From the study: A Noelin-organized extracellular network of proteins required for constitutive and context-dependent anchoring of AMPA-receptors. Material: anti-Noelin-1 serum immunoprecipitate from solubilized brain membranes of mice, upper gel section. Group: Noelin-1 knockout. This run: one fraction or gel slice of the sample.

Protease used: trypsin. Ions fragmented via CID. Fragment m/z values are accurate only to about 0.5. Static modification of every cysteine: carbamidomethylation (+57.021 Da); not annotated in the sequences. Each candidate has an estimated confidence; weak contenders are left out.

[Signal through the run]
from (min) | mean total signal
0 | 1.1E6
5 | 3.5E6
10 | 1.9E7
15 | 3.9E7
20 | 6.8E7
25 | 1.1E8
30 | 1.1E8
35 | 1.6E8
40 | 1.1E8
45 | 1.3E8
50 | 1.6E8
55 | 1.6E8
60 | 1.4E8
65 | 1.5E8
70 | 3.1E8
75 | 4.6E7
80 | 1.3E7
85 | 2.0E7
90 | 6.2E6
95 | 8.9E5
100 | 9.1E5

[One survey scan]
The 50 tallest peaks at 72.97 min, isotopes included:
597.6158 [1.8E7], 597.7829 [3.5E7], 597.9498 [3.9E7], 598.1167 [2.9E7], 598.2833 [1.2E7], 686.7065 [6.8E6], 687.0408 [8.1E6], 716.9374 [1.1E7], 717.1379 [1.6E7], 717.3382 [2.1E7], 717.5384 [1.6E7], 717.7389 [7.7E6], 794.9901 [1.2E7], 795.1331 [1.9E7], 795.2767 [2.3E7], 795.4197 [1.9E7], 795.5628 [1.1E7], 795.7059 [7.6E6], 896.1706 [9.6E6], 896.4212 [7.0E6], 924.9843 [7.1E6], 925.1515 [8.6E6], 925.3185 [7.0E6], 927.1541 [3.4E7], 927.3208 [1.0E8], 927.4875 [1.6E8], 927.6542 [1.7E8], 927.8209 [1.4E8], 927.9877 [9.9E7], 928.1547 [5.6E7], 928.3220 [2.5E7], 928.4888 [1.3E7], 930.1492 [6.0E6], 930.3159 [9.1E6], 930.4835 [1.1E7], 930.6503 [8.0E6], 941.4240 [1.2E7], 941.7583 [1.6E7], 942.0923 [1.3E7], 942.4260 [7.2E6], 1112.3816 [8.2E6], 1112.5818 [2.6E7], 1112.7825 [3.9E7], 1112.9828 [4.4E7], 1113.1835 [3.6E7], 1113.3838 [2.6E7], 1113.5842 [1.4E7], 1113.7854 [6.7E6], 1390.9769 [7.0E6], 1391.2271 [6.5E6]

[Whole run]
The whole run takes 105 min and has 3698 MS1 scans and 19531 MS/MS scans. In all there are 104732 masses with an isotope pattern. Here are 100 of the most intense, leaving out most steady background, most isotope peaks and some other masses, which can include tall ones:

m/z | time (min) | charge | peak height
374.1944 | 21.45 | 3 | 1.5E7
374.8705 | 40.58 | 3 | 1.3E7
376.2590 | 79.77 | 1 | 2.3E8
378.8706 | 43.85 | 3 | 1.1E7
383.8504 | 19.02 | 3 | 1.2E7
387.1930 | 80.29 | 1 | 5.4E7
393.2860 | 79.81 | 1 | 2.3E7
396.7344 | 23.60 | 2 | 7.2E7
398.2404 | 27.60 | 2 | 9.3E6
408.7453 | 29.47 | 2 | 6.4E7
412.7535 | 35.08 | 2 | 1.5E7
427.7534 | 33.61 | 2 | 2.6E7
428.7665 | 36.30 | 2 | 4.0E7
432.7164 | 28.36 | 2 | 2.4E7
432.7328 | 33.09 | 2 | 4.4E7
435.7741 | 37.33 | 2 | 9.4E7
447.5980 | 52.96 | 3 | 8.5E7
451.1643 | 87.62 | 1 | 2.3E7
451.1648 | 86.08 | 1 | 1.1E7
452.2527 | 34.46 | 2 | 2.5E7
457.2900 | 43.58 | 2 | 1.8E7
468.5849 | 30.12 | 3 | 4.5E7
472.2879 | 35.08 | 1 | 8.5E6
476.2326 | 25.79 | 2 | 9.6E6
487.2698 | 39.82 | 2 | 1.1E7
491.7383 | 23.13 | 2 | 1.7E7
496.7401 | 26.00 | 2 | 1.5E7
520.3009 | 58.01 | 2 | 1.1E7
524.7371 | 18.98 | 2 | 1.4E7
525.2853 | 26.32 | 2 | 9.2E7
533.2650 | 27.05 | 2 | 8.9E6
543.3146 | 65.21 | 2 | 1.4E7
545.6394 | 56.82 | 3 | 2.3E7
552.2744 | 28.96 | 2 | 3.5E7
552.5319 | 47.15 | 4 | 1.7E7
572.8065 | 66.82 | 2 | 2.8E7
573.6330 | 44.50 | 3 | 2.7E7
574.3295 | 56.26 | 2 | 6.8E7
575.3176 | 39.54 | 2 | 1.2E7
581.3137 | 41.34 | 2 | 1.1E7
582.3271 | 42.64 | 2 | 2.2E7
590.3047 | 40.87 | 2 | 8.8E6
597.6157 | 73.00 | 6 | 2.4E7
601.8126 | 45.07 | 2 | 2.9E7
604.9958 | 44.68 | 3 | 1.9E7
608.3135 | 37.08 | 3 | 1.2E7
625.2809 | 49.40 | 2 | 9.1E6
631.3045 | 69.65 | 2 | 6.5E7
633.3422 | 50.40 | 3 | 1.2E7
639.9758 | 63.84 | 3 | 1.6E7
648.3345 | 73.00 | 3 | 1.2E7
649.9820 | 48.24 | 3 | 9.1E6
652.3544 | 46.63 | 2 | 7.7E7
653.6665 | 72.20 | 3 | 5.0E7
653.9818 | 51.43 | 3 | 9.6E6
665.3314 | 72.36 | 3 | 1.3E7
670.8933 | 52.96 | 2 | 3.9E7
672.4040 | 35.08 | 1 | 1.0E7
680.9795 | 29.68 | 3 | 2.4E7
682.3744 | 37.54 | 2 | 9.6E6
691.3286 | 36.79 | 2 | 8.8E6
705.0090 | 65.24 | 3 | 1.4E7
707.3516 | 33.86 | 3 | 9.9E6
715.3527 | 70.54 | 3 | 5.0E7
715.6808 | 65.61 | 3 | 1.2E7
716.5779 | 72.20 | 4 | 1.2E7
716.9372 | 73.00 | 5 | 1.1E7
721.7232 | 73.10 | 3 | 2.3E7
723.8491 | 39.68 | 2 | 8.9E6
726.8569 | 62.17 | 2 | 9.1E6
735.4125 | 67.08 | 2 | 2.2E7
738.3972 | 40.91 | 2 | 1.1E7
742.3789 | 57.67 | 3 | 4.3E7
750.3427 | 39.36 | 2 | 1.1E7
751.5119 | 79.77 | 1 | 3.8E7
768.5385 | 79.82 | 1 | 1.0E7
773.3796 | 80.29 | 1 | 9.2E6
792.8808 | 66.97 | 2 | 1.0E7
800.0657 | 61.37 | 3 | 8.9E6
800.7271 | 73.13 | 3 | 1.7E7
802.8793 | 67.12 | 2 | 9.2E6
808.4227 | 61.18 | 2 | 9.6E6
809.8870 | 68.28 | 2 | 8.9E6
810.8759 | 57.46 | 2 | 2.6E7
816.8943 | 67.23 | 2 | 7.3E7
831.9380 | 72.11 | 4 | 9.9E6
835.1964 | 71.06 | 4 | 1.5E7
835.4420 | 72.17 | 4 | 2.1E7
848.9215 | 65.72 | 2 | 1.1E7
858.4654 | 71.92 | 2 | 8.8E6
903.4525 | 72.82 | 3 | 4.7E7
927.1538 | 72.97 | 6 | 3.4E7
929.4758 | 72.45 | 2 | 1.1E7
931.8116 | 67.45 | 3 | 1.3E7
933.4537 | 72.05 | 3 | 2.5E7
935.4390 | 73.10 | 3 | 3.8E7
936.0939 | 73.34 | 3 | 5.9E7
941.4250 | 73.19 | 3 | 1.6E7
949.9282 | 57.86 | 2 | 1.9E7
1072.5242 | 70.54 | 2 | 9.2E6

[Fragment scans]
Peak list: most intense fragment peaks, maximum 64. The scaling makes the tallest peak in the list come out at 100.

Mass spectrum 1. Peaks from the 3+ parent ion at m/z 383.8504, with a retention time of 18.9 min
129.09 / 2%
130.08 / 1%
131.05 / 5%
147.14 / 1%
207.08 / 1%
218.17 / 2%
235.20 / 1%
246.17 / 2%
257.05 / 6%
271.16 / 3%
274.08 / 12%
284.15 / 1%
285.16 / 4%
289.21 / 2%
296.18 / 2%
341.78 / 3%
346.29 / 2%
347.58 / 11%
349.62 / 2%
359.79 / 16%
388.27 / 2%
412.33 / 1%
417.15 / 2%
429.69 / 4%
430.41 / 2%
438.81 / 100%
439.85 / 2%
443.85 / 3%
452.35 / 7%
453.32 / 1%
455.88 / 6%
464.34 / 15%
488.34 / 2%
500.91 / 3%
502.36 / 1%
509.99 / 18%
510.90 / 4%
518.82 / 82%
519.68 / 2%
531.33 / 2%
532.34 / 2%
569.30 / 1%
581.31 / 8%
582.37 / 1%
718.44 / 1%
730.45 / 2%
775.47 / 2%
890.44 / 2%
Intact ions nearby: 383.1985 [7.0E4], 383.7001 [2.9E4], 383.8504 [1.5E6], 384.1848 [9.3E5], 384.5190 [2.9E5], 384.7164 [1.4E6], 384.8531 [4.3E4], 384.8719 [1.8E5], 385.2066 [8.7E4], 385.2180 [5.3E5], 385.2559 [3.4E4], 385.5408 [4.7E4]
Peak assignments: y3 +AAK 289.21 | y4 +Y 452.35 | y5 +E 581.31 | y6(2+) +H 359.79 | y7 +G 775.47 | y7(2+) 388.27 | y8(2+) +T 438.81 | y9(2+) +C 518.82 | y9(3+) 346.29 | b2 +LC 274.08 | b5 +TGH 569.30 | b5(2+) 285.16 | y3-H2O 271.16 | y8-H2O(2+) 429.69 | y9-H2O(2+) 509.99 | a2 246.17 | y4 13C 453.32 | y5 13C 582.37
Proposed peptides:
* LCTGHEYAAK: 99%

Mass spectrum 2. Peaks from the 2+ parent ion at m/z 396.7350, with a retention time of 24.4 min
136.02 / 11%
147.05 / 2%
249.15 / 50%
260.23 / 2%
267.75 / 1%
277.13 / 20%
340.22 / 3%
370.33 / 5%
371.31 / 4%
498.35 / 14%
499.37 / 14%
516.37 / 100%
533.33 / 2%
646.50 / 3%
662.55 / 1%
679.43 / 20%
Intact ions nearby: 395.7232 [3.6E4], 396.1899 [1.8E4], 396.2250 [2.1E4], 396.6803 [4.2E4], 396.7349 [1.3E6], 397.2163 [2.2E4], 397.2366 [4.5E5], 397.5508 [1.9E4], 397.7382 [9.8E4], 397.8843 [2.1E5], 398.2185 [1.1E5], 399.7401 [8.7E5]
Peak assignments: y2 +IK 260.23 | y5 +GAQ 516.37 | y6 +Y 679.43 | y6(2+) 340.22 | b2 +LY 277.13 | b5 +GAQ 533.33 | b6 +I 646.50 | y3-H2O 370.33 | y5-H2O 498.35 | y5-NH3 499.37 | a2 249.15 | Y immonium 136.02
Proposed peptides:
* LYGAQIK: 95%

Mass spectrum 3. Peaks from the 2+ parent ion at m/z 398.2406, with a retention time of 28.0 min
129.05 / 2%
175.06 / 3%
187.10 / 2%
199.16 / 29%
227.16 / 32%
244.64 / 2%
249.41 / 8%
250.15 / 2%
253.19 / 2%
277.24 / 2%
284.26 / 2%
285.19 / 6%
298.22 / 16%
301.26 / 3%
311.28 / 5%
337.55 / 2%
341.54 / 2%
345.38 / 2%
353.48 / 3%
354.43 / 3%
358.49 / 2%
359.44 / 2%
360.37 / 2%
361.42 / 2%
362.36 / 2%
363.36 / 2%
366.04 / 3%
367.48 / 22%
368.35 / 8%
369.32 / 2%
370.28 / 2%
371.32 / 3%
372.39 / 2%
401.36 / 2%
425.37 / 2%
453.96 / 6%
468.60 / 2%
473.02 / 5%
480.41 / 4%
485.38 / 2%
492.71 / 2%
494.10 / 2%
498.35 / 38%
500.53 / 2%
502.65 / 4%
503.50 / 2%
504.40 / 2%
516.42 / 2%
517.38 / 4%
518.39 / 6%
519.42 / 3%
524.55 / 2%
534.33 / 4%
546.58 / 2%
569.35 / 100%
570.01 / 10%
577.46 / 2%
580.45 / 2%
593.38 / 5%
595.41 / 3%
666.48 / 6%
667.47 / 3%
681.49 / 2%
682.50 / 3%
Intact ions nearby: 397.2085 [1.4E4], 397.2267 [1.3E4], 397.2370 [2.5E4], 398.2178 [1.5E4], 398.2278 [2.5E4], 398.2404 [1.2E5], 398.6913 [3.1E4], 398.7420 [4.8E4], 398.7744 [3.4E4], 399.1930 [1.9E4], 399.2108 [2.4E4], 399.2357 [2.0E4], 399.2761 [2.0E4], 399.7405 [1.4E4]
Peak assignments: y1 +R 175.06 | y3 +PE 401.36 | y4 +P 498.35 | y5 +A 569.35 | y6 +I 682.50 | b2 +II 227.16 | b3 +A 298.22 | a2 199.16
Proposed peptides:
* IIAPPER: 98%

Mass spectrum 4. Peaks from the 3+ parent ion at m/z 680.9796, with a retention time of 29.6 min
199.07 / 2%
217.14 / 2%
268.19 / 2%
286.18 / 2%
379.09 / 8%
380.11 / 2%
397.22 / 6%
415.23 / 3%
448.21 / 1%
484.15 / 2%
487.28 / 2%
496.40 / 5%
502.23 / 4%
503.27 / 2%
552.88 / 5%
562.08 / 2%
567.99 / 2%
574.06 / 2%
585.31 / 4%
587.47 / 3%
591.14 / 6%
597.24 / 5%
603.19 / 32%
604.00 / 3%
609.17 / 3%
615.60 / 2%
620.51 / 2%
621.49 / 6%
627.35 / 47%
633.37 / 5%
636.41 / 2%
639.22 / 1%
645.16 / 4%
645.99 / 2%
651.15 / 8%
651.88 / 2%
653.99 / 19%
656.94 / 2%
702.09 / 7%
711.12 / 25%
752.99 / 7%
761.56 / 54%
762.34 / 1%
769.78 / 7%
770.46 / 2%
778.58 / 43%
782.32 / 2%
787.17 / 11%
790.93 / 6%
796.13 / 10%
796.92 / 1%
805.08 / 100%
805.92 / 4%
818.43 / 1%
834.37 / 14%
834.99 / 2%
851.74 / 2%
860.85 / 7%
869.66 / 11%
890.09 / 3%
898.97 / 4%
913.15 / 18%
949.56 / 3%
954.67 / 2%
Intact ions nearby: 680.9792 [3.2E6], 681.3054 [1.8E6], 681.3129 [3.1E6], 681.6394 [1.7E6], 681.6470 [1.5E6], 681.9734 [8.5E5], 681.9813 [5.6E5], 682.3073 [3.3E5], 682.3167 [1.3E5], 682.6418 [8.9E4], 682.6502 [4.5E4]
Peak assignments: y9(2+) 552.88 | y11(2+) +TT 653.99 | y12(2+) +N 711.12 | y13(2+) +T 761.56 | y14(2+) +S 805.08 | y15(2+) +E 869.66 | y16(2+) +S 913.15 | b2 +ES 217.14 | b14(2+) 769.78 | y14-H2O(2+) 796.13 | b3-H2O 286.18 | b4-H2O 415.23 | y10(2+) or b6-H2O 603.19
Proposed peptides:
* ESSESTNTTIEDEDTKVR: 99%

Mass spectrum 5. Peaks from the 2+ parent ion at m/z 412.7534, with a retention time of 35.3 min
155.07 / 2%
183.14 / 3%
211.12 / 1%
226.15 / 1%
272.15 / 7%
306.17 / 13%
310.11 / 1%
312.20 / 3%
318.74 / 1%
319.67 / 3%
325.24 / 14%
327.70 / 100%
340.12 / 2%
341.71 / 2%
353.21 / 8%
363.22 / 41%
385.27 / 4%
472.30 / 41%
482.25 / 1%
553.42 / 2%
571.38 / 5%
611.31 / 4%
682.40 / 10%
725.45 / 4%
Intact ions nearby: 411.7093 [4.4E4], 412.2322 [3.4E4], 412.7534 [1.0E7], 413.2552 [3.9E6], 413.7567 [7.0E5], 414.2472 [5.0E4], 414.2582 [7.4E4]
Peak assignments: y3 +LPR 385.27 | b2-H2O 155.07 | b4-H2O 325.24
Proposed peptides:
* TAVAPLPR: 65%
* TVAPALPR: 25%
The evidence is split between these peptides.

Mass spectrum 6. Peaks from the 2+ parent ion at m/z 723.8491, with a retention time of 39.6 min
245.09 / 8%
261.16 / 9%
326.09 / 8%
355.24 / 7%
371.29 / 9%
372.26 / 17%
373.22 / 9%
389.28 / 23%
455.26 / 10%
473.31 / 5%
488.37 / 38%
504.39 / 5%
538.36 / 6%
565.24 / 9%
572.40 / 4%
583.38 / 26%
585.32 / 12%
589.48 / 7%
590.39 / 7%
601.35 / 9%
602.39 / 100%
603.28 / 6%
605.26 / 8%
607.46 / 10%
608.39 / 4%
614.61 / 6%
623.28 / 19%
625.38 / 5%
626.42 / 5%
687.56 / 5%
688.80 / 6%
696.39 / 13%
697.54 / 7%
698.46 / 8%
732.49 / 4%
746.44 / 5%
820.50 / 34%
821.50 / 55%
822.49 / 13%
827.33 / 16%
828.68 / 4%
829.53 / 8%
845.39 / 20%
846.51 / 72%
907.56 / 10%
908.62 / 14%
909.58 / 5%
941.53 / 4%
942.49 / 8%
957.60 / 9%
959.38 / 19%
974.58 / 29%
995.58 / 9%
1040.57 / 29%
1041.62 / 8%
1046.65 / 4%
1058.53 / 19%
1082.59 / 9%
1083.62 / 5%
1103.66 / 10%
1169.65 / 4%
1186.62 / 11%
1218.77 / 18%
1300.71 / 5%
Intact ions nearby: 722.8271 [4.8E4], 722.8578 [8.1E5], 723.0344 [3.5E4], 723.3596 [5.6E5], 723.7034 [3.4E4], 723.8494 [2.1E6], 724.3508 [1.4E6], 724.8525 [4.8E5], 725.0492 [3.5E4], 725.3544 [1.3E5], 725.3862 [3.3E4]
Peak assignments: y2 +NK 261.16 | y3 +Q 389.28 | y4 +V 488.37 | y5 +N 602.39 | y7 +ML 846.51 | y8 +Q 974.58 | y9 +E 1103.66 | y10 +D 1218.77 | b4 473.31 | b5 +Q 601.35 | b6 +M 732.49 | b7 +L 845.39 | b8 +N 959.38 | b9 +V 1058.53 | b10 +Q 1186.62 | y3-H2O 371.29 | y3-NH3 372.26 | y5-NH3 585.32 | y6-NH3 698.46 | y7-NH3 829.53 | y8-NH3 957.60 | b3-H2O 326.09 | b4-H2O 455.26 | b5-H2O 583.38 | b7-H2O 827.33 | b8-H2O 941.53 | b8-NH3 942.49 | b9-H2O 1040.57 | b10-NH3 1169.65 | y5 13C 603.28 | b9-H2O 13C 1041.62
Proposed peptides:
* EVDEQMLNVQNK: 99%

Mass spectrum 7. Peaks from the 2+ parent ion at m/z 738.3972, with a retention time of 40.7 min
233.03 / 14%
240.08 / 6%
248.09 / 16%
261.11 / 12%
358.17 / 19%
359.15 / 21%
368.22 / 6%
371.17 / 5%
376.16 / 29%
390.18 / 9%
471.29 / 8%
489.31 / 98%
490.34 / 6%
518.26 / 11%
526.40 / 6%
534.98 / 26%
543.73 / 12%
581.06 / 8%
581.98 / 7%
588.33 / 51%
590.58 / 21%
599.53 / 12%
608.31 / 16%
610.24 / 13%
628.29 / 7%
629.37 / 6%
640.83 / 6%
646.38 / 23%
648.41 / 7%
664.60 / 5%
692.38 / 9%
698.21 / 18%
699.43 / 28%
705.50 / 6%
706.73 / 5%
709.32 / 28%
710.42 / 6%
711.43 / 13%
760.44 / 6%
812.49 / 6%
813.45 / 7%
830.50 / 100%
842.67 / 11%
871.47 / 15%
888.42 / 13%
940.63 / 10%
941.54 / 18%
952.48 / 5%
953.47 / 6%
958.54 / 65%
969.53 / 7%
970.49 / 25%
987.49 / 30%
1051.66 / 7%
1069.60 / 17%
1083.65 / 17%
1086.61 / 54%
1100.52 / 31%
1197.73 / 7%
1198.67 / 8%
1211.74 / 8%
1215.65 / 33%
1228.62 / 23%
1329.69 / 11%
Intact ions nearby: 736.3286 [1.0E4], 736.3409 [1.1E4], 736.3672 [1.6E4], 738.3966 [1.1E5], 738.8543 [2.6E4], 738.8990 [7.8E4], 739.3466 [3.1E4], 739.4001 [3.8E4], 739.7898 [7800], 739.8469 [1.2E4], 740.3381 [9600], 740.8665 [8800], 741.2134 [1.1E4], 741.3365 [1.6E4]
Peak assignments: y2 +TK 248.09 | y3 +Q 376.16 | y4 +L 489.31 | y5 +V 588.33 | y7 +NQ 830.50 | y8 +Q 958.54 | y9 +Q 1086.61 | y9(2+) 543.73 | y10 +E 1215.65 | y10(2+) 608.31 | b2 +FL 261.11 | b3 +E 390.18 | b4 +Q 518.26 | b5 +Q 646.38 | b6 +N 760.44 | b7 +Q 888.42 | b8 +V 987.49 | b9 +L 1100.52 | b10 +Q 1228.62 | b11 +T 1329.69 | y3-H2O 358.17 | y3-NH3 359.15 | y4-H2O 471.29 | y6-NH3 699.43 | y7-H2O 812.49 | y7-NH3 813.45 | y8-NH3 941.54 | y9-NH3 1069.60 | y9-H2O(2+) 534.98 | y10-H2O 1197.73 | y10-NH3 1198.67 | b5-H2O 628.29 | b7-NH3 871.47 | b8-H2O 969.53 | b8-NH3 970.49 | b9-NH3 1083.65 | b10-NH3 1211.74 | a2 233.03
Proposed peptides:
* FLEQQNQVLQTK: 99%

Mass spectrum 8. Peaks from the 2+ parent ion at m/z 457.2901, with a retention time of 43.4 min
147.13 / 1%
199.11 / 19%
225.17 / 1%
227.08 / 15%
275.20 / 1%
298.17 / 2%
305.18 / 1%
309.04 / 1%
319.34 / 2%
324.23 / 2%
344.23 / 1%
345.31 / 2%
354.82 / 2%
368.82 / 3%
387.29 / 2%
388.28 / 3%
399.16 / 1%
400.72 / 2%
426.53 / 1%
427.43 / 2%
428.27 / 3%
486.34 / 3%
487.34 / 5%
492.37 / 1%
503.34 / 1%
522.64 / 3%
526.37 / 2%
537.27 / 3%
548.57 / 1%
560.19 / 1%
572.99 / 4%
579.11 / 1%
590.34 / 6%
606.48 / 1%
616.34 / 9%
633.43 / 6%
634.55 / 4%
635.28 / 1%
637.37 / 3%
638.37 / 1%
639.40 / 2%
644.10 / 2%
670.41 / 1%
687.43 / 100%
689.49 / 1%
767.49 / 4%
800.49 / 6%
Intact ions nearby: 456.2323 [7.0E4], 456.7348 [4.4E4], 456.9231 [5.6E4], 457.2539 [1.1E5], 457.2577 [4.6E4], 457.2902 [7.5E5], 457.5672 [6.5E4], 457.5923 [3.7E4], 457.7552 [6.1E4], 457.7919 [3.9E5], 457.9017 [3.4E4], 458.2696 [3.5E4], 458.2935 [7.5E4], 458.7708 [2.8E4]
Peak assignments: y4 388.28 | y6 +LD 616.34 | y7 +A 687.43 | y8 +I 800.49 | b2 +LI 227.08 | b3 +A 298.17 | b5 +LD 526.37 | b8 +AVA 767.49 | y5-NH3 486.34 | a2 199.11
Proposed peptides:
* LIALDAVAK: 99%

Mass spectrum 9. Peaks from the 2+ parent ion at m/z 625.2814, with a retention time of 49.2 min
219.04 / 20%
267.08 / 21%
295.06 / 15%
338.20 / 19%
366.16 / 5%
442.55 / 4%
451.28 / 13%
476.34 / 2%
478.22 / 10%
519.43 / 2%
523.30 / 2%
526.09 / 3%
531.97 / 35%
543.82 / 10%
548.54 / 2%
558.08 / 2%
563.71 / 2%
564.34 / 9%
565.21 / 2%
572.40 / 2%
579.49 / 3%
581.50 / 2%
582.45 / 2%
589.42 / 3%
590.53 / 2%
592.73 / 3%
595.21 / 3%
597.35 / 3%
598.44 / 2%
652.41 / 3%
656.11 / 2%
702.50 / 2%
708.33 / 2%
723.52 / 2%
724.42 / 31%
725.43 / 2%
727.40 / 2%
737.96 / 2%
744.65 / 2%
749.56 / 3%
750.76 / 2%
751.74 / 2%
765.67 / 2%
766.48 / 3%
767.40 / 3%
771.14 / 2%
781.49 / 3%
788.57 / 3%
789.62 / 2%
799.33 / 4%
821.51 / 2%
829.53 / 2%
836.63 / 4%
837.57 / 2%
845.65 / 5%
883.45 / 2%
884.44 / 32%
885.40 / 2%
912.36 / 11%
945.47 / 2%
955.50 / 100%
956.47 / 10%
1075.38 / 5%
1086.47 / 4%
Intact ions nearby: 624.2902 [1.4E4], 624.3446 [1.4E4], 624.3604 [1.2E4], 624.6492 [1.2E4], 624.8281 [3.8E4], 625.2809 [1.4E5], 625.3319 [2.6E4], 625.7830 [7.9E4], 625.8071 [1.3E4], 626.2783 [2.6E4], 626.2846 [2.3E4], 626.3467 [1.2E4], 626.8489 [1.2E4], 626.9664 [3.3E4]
Peak assignments: y3 +LYR 451.28 | y4 +L 564.34 | y5 +C 724.42 | y6 +C 884.44 | y7 +A 955.50 | y7(2+) 478.22 | y8 +M 1086.47 | y8(2+) 543.82 | b2 +YM 295.06 | b3 +A 366.16 | b4 +C 526.09 | b6 +CL 799.33 | b7 +L 912.36 | b8 +Y 1075.38 | a2 267.08 | y2 or a3 338.20 | y4 13C 565.21 | y5 13C 725.43 | y6 13C 885.40 | y7 13C 956.47
Proposed peptides:
* YMACCLLYR: 99%

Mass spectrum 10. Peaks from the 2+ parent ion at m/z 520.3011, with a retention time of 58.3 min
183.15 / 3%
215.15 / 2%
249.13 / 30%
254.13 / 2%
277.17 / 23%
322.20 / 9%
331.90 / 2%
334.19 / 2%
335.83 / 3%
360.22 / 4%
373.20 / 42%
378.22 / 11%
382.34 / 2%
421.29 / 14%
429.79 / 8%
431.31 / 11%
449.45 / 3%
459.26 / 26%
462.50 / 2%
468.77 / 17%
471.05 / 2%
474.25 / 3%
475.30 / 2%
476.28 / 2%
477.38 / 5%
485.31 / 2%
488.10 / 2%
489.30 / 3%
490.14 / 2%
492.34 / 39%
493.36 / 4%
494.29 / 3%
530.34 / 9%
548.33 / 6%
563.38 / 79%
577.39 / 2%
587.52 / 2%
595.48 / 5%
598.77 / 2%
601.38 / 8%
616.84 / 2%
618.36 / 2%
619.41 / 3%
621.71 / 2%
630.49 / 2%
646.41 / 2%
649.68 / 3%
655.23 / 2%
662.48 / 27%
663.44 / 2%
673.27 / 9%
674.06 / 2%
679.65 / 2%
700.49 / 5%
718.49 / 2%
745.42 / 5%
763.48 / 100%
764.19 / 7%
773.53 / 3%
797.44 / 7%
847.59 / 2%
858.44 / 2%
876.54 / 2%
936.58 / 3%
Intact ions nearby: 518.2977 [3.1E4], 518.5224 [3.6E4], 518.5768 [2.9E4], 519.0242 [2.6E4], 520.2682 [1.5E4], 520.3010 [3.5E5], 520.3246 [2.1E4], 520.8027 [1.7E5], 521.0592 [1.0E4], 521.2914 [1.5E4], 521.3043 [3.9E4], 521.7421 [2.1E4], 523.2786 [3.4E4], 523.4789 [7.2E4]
Peak assignments: y2 +FR 322.20 | y3 +V 421.29 | y4 +A 492.34 | y5 +A 563.38 | y6 +V 662.48 | y7 +T 763.48 | b2 +YL 277.17 | b3 +T 378.22 | b4 +V 477.38 | b5 +A 548.33 | b6 +A 619.41 | b7 +V 718.49 | y7-H2O 745.42 | y7-H2O(2+) 373.20 | y8-H2O(2+) 429.79 | b3-H2O 360.22 | b4-H2O 459.26 | b5-H2O 530.34 | b6-H2O 601.38 | b7-H2O 700.49 | a2 249.13 | y4 13C 493.36 | y6 13C 663.44
Proposed peptides:
* YLTVAAVFR: 99%

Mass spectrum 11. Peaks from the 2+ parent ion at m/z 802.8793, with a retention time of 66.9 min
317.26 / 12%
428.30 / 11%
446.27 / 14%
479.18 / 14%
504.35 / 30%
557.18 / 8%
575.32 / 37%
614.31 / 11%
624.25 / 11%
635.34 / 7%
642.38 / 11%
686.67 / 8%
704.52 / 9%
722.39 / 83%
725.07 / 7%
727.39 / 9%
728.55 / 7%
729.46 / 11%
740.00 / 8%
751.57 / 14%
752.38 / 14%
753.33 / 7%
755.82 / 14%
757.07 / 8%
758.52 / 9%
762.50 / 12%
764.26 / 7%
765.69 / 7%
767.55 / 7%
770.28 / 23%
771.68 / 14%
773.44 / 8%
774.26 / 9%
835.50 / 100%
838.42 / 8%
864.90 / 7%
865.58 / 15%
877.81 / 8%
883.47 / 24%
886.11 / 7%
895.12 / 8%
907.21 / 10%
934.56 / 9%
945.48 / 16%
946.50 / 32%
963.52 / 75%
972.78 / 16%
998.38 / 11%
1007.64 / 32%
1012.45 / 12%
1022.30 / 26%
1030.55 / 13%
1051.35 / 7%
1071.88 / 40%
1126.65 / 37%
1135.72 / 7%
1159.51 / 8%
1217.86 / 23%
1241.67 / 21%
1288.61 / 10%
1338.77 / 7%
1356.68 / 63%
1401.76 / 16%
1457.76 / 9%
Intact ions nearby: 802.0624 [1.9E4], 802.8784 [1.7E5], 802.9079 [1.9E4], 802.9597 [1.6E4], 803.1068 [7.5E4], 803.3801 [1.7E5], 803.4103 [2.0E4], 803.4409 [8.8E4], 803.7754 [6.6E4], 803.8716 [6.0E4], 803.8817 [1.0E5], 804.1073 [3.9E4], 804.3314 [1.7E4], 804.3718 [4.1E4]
Peak assignments: y3 +LGK 317.26 | y4 +E 446.27 | y5 +E 575.32 | y6 +F 722.39 | y7 +L 835.50 | y8 +Q 963.52 | y9 +Y 1126.65 | y10 +D 1241.67 | y11 +D 1356.68 | y12 +T 1457.76 | y12(2+) 729.46 | b4 479.18 | b5 +Y 642.38 | b6 +Q 770.28 | b7 +L 883.47 | b8 +F 1030.55 | b9 +E 1159.51 | b10 +E 1288.61 | b11 +L 1401.76 | y4-H2O 428.30 | y8-NH3 946.50 | y11-H2O 1338.77 | b5-H2O 624.25 | b8-H2O 1012.45 | a5 614.31
Proposed peptides:
* FTDDYQLFEELGK: 99%

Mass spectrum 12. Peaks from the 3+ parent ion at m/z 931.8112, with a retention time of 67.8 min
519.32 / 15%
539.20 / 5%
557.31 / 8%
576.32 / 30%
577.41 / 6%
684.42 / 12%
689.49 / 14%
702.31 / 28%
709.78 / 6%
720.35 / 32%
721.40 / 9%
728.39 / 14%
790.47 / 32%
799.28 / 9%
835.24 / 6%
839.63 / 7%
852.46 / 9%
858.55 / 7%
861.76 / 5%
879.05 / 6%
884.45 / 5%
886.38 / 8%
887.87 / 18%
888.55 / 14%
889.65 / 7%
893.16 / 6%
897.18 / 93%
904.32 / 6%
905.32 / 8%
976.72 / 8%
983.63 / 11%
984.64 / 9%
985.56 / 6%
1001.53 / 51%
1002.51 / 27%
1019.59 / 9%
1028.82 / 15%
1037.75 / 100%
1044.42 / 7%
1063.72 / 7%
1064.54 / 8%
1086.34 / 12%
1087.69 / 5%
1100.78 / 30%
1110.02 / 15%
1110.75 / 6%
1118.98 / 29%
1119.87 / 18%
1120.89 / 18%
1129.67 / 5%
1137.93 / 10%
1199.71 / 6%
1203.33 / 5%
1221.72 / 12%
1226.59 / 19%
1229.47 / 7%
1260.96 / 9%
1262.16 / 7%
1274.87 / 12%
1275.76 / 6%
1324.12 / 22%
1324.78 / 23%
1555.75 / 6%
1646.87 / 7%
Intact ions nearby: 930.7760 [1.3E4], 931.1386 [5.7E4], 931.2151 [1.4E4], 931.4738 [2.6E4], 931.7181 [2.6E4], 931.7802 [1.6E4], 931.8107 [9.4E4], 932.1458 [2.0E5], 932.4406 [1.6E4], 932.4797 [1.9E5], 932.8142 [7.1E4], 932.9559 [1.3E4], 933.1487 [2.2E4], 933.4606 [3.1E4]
Peak assignments: y4 519.32 | y5 +G 576.32 | y6 +L 689.49 | y7 +T 790.47 | y9 +SV 976.72 | y10 +S 1063.72 | y12 +TG 1221.72 | y18(2+) 897.18 | y21(2+) +PLA 1037.75 | y22(2+) +Y 1118.98 | y25(2+) +PSV 1260.96 | b6 557.31 | b7 +Y 720.35 | b10 +PLA 1001.53 | b24(2+) 1137.93 | b26(2+) +CL 1274.87 | b27(2+) +V 1324.12 | y17-H2O(2+) 839.63 | y24-H2O(2+) 1203.33 | b7-H2O 702.31 | b10-H2O 983.63 | b23-H2O(2+) 1100.78 | y16(2+) or b8-H2O 799.28 | b23(2+) or y22-H2O(2+) 1110.02 | y5 13C 577.41 | b7 13C 721.40
Proposed peptides:
* TTAPSVYPLAPVCGGTTGSSVTLGCLVK: 99%

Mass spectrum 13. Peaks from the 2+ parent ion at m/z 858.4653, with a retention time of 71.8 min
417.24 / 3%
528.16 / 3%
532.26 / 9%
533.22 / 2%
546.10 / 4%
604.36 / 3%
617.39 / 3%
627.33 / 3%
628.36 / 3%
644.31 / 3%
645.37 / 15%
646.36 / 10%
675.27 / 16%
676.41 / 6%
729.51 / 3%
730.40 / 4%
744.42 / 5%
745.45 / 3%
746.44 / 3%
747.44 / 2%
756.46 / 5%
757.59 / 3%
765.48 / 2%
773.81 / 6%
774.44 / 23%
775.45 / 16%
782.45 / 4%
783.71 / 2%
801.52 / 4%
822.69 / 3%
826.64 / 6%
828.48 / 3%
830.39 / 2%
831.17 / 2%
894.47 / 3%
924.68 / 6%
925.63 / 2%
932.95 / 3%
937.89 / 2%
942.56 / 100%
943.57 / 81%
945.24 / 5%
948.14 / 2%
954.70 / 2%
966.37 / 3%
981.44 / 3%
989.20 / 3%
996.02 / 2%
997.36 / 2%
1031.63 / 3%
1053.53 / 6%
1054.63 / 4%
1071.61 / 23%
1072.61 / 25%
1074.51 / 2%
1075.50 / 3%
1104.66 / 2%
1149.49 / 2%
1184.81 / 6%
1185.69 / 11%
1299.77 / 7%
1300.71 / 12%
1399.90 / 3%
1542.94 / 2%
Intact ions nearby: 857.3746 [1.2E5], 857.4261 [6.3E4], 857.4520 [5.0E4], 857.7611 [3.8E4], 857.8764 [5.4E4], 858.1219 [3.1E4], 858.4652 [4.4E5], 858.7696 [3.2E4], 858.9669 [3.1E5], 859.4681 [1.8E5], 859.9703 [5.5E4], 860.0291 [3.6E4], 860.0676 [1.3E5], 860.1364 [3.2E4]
Peak assignments: y6 744.42 | y8 +PT 942.56 | b7 774.44 | y7-NH3 828.48 | b7-H2O 756.46 | a6 617.39 | y4 or b5 532.26 | y5 or b6 645.37 | y9 or b10 1071.61 | y6 13C 745.45
Proposed peptides:
* AVFVDLEPTVIDEIR: 99%

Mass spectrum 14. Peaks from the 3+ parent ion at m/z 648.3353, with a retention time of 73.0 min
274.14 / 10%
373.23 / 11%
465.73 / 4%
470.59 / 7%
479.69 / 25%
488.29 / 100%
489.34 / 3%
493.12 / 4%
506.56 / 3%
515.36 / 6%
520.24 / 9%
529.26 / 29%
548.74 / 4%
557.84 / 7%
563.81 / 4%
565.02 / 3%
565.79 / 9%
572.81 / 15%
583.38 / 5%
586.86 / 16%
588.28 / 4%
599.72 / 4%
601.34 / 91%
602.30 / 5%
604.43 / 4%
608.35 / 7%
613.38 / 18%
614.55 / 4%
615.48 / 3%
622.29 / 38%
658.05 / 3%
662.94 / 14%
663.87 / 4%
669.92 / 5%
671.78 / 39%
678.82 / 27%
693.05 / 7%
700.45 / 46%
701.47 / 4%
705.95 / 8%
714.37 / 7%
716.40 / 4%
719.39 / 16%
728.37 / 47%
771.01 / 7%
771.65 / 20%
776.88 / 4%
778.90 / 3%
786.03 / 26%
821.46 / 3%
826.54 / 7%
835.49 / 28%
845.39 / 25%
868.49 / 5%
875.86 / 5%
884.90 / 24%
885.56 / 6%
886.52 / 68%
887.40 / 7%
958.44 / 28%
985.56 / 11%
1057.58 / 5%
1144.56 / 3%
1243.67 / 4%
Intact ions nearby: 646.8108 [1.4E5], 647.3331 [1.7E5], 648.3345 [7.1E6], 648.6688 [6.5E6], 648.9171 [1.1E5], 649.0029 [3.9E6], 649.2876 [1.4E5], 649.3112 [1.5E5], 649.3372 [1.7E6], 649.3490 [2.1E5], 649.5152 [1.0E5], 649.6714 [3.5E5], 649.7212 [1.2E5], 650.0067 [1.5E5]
Peak assignments: y2 +VR 274.14 | y3 +V 373.23 | y4 +D 488.29 | y5 +L 601.34 | y6 +V 700.45 | y7 +A 771.65 | y8 +D 886.52 | y9 +V 985.56 | y13(2+) 678.82 | b5 588.28 | b7 +GA 716.40 | b8 +E 845.39 | b9 +L 958.44 | b9(2+) 479.69 | b10 +V 1057.58 | b10(2+) 529.26 | b11(2+) +D 586.86 | b12 +A 1243.67 | b12(2+) 622.29 | b13(2+) +V 671.78 | b14(2+) +L 728.37 | b15(2+) +D 786.03 | b16(2+) +V 835.49 | b17(2+) +V 884.90 | y5-H2O 583.38 | y8-H2O 868.49 | b10-H2O(2+) 520.24 | b12-H2O(2+) 613.38 | b13-H2O(2+) 662.94 | b14-H2O(2+) 719.39 | b15-H2O(2+) 776.88 | y4 13C 489.34 | y5 13C 602.30 | y6 13C 701.47 | y8 13C 887.40
Proposed peptides:
* GHYTEGAELVDAVLDVVR: 99%

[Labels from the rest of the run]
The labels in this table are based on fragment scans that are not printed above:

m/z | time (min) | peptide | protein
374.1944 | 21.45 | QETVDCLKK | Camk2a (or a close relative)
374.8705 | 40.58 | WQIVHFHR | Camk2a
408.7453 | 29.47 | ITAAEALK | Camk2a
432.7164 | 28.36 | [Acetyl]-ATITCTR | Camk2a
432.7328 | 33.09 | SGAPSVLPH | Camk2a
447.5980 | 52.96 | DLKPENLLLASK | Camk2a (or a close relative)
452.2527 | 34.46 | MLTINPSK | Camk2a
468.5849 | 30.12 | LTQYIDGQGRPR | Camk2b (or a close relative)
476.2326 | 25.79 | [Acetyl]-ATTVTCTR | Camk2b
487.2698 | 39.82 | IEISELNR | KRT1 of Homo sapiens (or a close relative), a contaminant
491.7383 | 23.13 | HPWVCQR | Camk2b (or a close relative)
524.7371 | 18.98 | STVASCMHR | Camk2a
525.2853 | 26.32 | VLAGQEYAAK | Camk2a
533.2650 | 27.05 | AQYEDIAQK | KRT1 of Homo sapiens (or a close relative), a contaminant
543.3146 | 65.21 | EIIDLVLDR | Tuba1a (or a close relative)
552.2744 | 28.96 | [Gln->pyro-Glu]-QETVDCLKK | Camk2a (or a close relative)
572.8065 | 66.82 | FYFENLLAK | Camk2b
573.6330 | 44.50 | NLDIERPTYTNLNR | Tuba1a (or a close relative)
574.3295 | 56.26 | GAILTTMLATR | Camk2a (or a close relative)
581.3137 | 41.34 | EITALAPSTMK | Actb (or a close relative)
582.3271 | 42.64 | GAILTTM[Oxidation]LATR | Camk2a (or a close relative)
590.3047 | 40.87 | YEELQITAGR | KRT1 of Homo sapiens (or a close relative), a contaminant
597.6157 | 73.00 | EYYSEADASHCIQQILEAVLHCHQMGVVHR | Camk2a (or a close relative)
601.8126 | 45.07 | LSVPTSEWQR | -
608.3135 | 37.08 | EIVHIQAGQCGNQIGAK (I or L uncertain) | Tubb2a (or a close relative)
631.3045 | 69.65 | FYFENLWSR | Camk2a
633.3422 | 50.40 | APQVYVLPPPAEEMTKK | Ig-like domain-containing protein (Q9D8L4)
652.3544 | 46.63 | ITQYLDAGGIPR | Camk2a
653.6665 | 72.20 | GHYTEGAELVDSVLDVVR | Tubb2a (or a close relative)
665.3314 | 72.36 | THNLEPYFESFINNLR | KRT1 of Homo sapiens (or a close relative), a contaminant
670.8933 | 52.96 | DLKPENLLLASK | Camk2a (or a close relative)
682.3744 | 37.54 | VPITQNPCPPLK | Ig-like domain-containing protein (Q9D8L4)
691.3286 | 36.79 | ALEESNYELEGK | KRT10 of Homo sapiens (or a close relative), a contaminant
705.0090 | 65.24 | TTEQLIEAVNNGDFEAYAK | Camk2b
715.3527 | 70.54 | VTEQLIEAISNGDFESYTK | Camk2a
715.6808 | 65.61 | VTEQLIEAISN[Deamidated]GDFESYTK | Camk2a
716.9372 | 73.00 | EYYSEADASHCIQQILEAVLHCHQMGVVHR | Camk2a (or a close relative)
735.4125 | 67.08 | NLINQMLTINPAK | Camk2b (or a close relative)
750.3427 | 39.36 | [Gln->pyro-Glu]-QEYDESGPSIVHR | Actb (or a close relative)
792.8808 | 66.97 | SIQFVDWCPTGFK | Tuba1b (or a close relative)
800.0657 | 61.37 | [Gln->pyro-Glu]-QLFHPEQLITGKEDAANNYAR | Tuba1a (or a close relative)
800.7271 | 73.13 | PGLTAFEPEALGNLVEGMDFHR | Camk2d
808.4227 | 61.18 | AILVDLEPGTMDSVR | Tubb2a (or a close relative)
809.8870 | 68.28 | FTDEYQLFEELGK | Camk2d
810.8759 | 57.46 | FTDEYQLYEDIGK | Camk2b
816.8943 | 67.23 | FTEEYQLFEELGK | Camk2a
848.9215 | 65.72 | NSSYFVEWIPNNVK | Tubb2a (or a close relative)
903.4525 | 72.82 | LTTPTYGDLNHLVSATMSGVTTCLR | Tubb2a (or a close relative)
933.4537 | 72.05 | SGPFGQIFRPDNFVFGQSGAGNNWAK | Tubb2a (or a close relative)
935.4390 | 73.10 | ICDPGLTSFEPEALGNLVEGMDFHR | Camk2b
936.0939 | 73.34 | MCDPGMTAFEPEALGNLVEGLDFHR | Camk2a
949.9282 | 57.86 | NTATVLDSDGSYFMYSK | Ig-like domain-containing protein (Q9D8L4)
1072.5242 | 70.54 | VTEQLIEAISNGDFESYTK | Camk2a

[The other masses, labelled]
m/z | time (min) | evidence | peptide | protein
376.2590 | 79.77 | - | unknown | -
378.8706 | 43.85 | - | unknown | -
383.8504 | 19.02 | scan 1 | LCTGHEYAAK | Camk2b
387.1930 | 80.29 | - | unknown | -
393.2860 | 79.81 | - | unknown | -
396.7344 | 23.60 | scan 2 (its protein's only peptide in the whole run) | LYGAQIK | Cibar2 (rests on one peptide)
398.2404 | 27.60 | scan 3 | IIAPPER | Actb (or a close relative)
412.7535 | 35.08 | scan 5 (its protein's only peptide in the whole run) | TAVAPLPR (uncertain) | Kbtbd11, if the peptide is right (rests on one peptide)
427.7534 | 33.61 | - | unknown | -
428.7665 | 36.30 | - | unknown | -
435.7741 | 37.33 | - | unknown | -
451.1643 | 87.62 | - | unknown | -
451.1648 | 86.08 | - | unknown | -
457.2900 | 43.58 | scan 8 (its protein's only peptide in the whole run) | LIALDAVAK | Aadacl2 (rests on one peptide)
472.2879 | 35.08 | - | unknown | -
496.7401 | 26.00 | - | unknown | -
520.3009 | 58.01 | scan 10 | YLTVAAVFR | Tubb4b (or a close relative)
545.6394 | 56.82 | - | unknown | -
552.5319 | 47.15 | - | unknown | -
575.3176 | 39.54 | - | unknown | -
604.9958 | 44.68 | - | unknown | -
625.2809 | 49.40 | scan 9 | YMACCLLYR | Tuba1a (or a close relative)
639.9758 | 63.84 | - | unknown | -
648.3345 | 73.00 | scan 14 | GHYTEGAELVDAVLDVVR | Tubb4a
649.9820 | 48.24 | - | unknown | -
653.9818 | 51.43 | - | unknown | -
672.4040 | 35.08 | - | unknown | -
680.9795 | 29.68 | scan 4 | ESSESTNTTIEDEDTKVR | Camk2a
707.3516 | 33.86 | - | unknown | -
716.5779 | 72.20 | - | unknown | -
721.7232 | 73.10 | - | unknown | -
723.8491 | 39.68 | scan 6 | EVDEQMLNVQNK | Tubb2a (or a close relative)
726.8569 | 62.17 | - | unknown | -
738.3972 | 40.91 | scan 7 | FLEQQNQVLQTK | KRT1 of Homo sapiens (or a close relative), a contaminant
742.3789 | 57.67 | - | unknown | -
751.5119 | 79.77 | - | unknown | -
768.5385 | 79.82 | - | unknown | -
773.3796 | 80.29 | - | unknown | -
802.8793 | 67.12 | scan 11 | FTDDYQLFEELGK | Camk2g
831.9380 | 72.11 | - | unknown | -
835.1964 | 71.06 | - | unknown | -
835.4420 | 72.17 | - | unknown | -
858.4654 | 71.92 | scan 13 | AVFVDLEPTVIDEIR | Tuba4a
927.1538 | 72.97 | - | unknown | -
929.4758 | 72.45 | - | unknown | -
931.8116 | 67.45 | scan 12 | TTAPSVYPLAPVCGGTTGSSVTLGCLVK | Ig-like domain-containing protein (Q9D8L4)
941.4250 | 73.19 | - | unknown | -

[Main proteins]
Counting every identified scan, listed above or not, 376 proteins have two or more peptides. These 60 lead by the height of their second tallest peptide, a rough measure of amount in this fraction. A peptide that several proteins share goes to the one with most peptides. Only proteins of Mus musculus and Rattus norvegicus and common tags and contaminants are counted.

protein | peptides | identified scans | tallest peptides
Calcium/calmodulin-dependent protein kinase type II subunit alpha (Camk2a, P11798) | 49 | 270 | 9.2E7 8.5E7 7.7E7
Trypsin (P00761, Sus scrofa), a common contaminant | 11 | 55 | 2.1E8 6.3E7 3.8E7
Tubulin beta-2A chain (Tubb2a, Q7TMM9) | 34 | 124 | 5.0E7 4.7E7 2.5E7
Calcium/calmodulin-dependent protein kinase type II subunit beta (Camk2b, P28652) | 33 | 100 | 4.5E7 3.8E7 2.8E7
Ig-like domain-containing protein (Q9D8L4) | 24 | 60 | 3.8E7 2.6E7 1.9E7
Actin, cytoplasmic 1 (Actb, P60710) | 25 | 78 | 1.9E7 1.8E7 1.8E7
Tubulin alpha-1A chain (Tuba1a, P68369) (or a close relative) | 29 | 100 | 2.7E7 1.7E7 1.4E7
Keratin, type II cytoskeletal 1 (KRT1, P04264, Homo sapiens), a common contaminant | 48 | 86 | 3.0E7 1.3E7 1.1E7
Calcium/calmodulin-dependent protein kinase type II subunit delta (Camk2d, Q6PHZ2) | 20 | 37 | 1.7E7 8.9E6 7.3E6
Tubulin alpha-1B chain (Tuba1b, P05213) (or a close relative) | 3 | 6 | 1.0E7 8.4E6 7.0E5
Keratin, type I cytoskeletal 10 (KRT10, P13645, Homo sapiens), a common contaminant | 37 | 61 | 8.8E6 8.1E6 6.1E6
Tubulin beta-4B chain (Tubb4b, P68372) | 10 | 26 | 1.1E7 7.9E6 5.2E6
Calcium/calmodulin-dependent protein kinase type II subunit gamma (Camk2g, Q923T9) | 17 | 29 | 9.2E6 7.2E6 5.8E6
Tubulin alpha-4A chain (Tuba4a, P68368) | 4 | 6 | 8.8E6 7.1E6 5.6E6
Spectrin alpha chain, non-erythrocytic 1 (Sptan1, P16546) | 185 | 254 | 7.9E6 6.8E6 6.6E6
Immunoglobulin heavy constant mu (Ighm, P01872) | 19 | 30 | 6.8E6 6.7E6 6.5E6
Synaptotagmin-1 (Syt1, P46096) | 25 | 41 | 7.2E6 6.3E6 4.1E6
Immunoglobulin heavy constant gamma 2B (Ighg2b, P01867) | 11 | 25 | 8.3E6 5.3E6 3.2E6
Gephyrin (Gphn, Q8BUV3) | 46 | 68 | 5.4E6 4.8E6 4.6E6
Keratin, type I cytoskeletal 9 (KRT9, P35527, Homo sapiens), a common contaminant | 34 | 55 | 6.1E6 4.8E6 4.1E6
Heat shock cognate 71 kDa protein (Hspa8, P63017) | 35 | 57 | 5.1E6 4.1E6 4.1E6
Tubulin beta-4A chain (Tubb4a, Q9D6F9) | 6 | 10 | 1.2E7 3.6E6 2.8E6
Spectrin beta chain, non-erythrocytic 1 (Sptbn1, Q62261) | 138 | 194 | 4.3E6 3.5E6 3.0E6
Myosin-10 (Myh10, Q61879) | 109 | 137 | 4.8E6 3.5E6 2.7E6
Neurofilament light polypeptide (Nefl, P08551) | 36 | 44 | 5.2E6 3.4E6 2.2E6
Tubulin beta-3 chain (Tubb3, Q9ERD7) | 12 | 23 | 5.8E6 3.3E6 3.0E6
MAb 31C6 heavy chain (HC, A0A0B6VMB2) | 13 | 14 | 3.9E6 3.3E6 8.8E5
Protein kinase C gamma type (Prkcg, P63318) | 34 | 53 | 4.2E6 3.2E6 2.4E6
2',3'-cyclic-nucleotide 3'-phosphodiesterase (Cnp, P16330) | 33 | 51 | 4.6E6 3.2E6 3.2E6
Sodium/potassium-transporting ATPase subunit alpha-3 (Atp1a3, Q6PIC6) | 49 | 65 | 3.2E6 2.9E6 2.6E6
ATP synthase F(1) complex subunit alpha, mitochondrial (Atp5f1a, Q03265) | 26 | 33 | 2.8E6 2.8E6 2.0E6
Tubulin beta-5 chain (Tubb5, P99024) | 5 | 12 | 6.9E6 2.8E6 2.4E6
Alpha-internexin (Ina, P46660) | 34 | 41 | 2.7E6 2.7E6 2.7E6
Keratin, type II cytoskeletal 2 epidermal (KRT2, P35908, Homo sapiens), a common contaminant | 32 | 43 | 2.6E6 2.6E6 2.4E6
Plectin (Plec, Q9QXS1) | 225 | 269 | 3.5E6 2.2E6 2.0E6
Unconventional myosin-Va (Myo5a, Q99104) | 87 | 109 | 2.5E6 2.2E6 1.7E6
Excitatory amino acid transporter 1 (Slc1a3, P56564) | 8 | 10 | 3.8E6 2.1E6 3.1E5
AP-2 complex subunit mu (Ap2m1, P84091) | 21 | 27 | 2.0E6 2.0E6 1.3E6
SRC kinase signaling inhibitor 1 (Srcin1, Q9QWI6) | 56 | 66 | 1.9E6 1.9E6 1.7E6
Ubiquitin-ribosomal protein eS31 fusion protein (Rps27a, P62983) (or a close relative) | 4 | 5 | 2.0E6 1.9E6 3.2E5
Vesicle-fusing ATPase (Nsf, P46460) | 41 | 51 | 2.2E6 1.8E6 1.7E6
IQ motif and SEC7 domain-containing protein 1 (Iqsec1, Q8R0S2) | 39 | 46 | 2.0E6 1.8E6 1.7E6
Sodium/potassium-transporting ATPase subunit beta-1 (Atp1b1, P14094) | 12 | 15 | 2.1E6 1.7E6 1.2E6
AP-2 complex subunit beta (Ap2b1, Q9DBG3) | 36 | 42 | 2.1E6 1.6E6 1.5E6
AP-2 complex subunit alpha-1 (Ap2a1, P17426) | 40 | 50 | 1.7E6 1.5E6 1.4E6
Excitatory amino acid transporter 2 (Slc1a2, P43006) | 12 | 18 | 1.6E6 1.4E6 1.4E6
Glial fibrillary acidic protein (Gfap, P03995) | 29 | 35 | 1.7E6 1.3E6 1.3E6
Myosin-14 (Myh14, Q6URW6) | 76 | 90 | 1.3E6 1.2E6 1.1E6
Kinase D-interacting substrate of 220 kDa (Kidins220, E9Q9B7) | 40 | 40 | 1.3E6 1.2E6 9.4E5
Neurofilament medium polypeptide (Nefm, P08553) | 26 | 36 | 1.3E6 1.2E6 1.0E6
Syntaxin-binding protein 1 (Stxbp1, O08599) | 21 | 25 | 2.3E6 1.2E6 1.1E6
Ig gamma-3 chain C region (P03987) | 9 | 11 | 1.4E6 1.2E6 6.8E5
calcium/calmodulin-dependent protein kinase (Camk2g, A0A2I3BQP6) | 4 | 7 | 1.7E6 1.2E6 1.8E5
Clathrin heavy chain 1 (Cltc, Q68FD5) | 39 | 41 | 1.1E6 1.1E6 6.2E5
ERC protein 2 (Erc2, Q6PH08) | 30 | 33 | 2.1E6 1.1E6 7.3E5
Dynamin-1 (Dnm1, P39053) | 26 | 30 | 1.1E6 1.0E6 9.7E5
Synapsin-2 (Syn2, Q64332) | 14 | 18 | 1.9E6 1.0E6 8.1E5
Elongation factor 1-alpha 1 (Eef1a1, P10126) | 13 | 17 | 1.9E6 1.0E6 7.9E5
Dihydrolipoyllysine-residue acetyltransferase component of pyruvate dehydrogenase complex, mitochondrial (Dlat, Q8BMF4) | 13 | 15 | 1.2E6 1.0E6 6.0E5
Immunoglobulin heavy variable 2-5 (Ighv2-5, A0A0A6YY69) | 3 | 5 | 3.9E6 1.0E6 1.8E5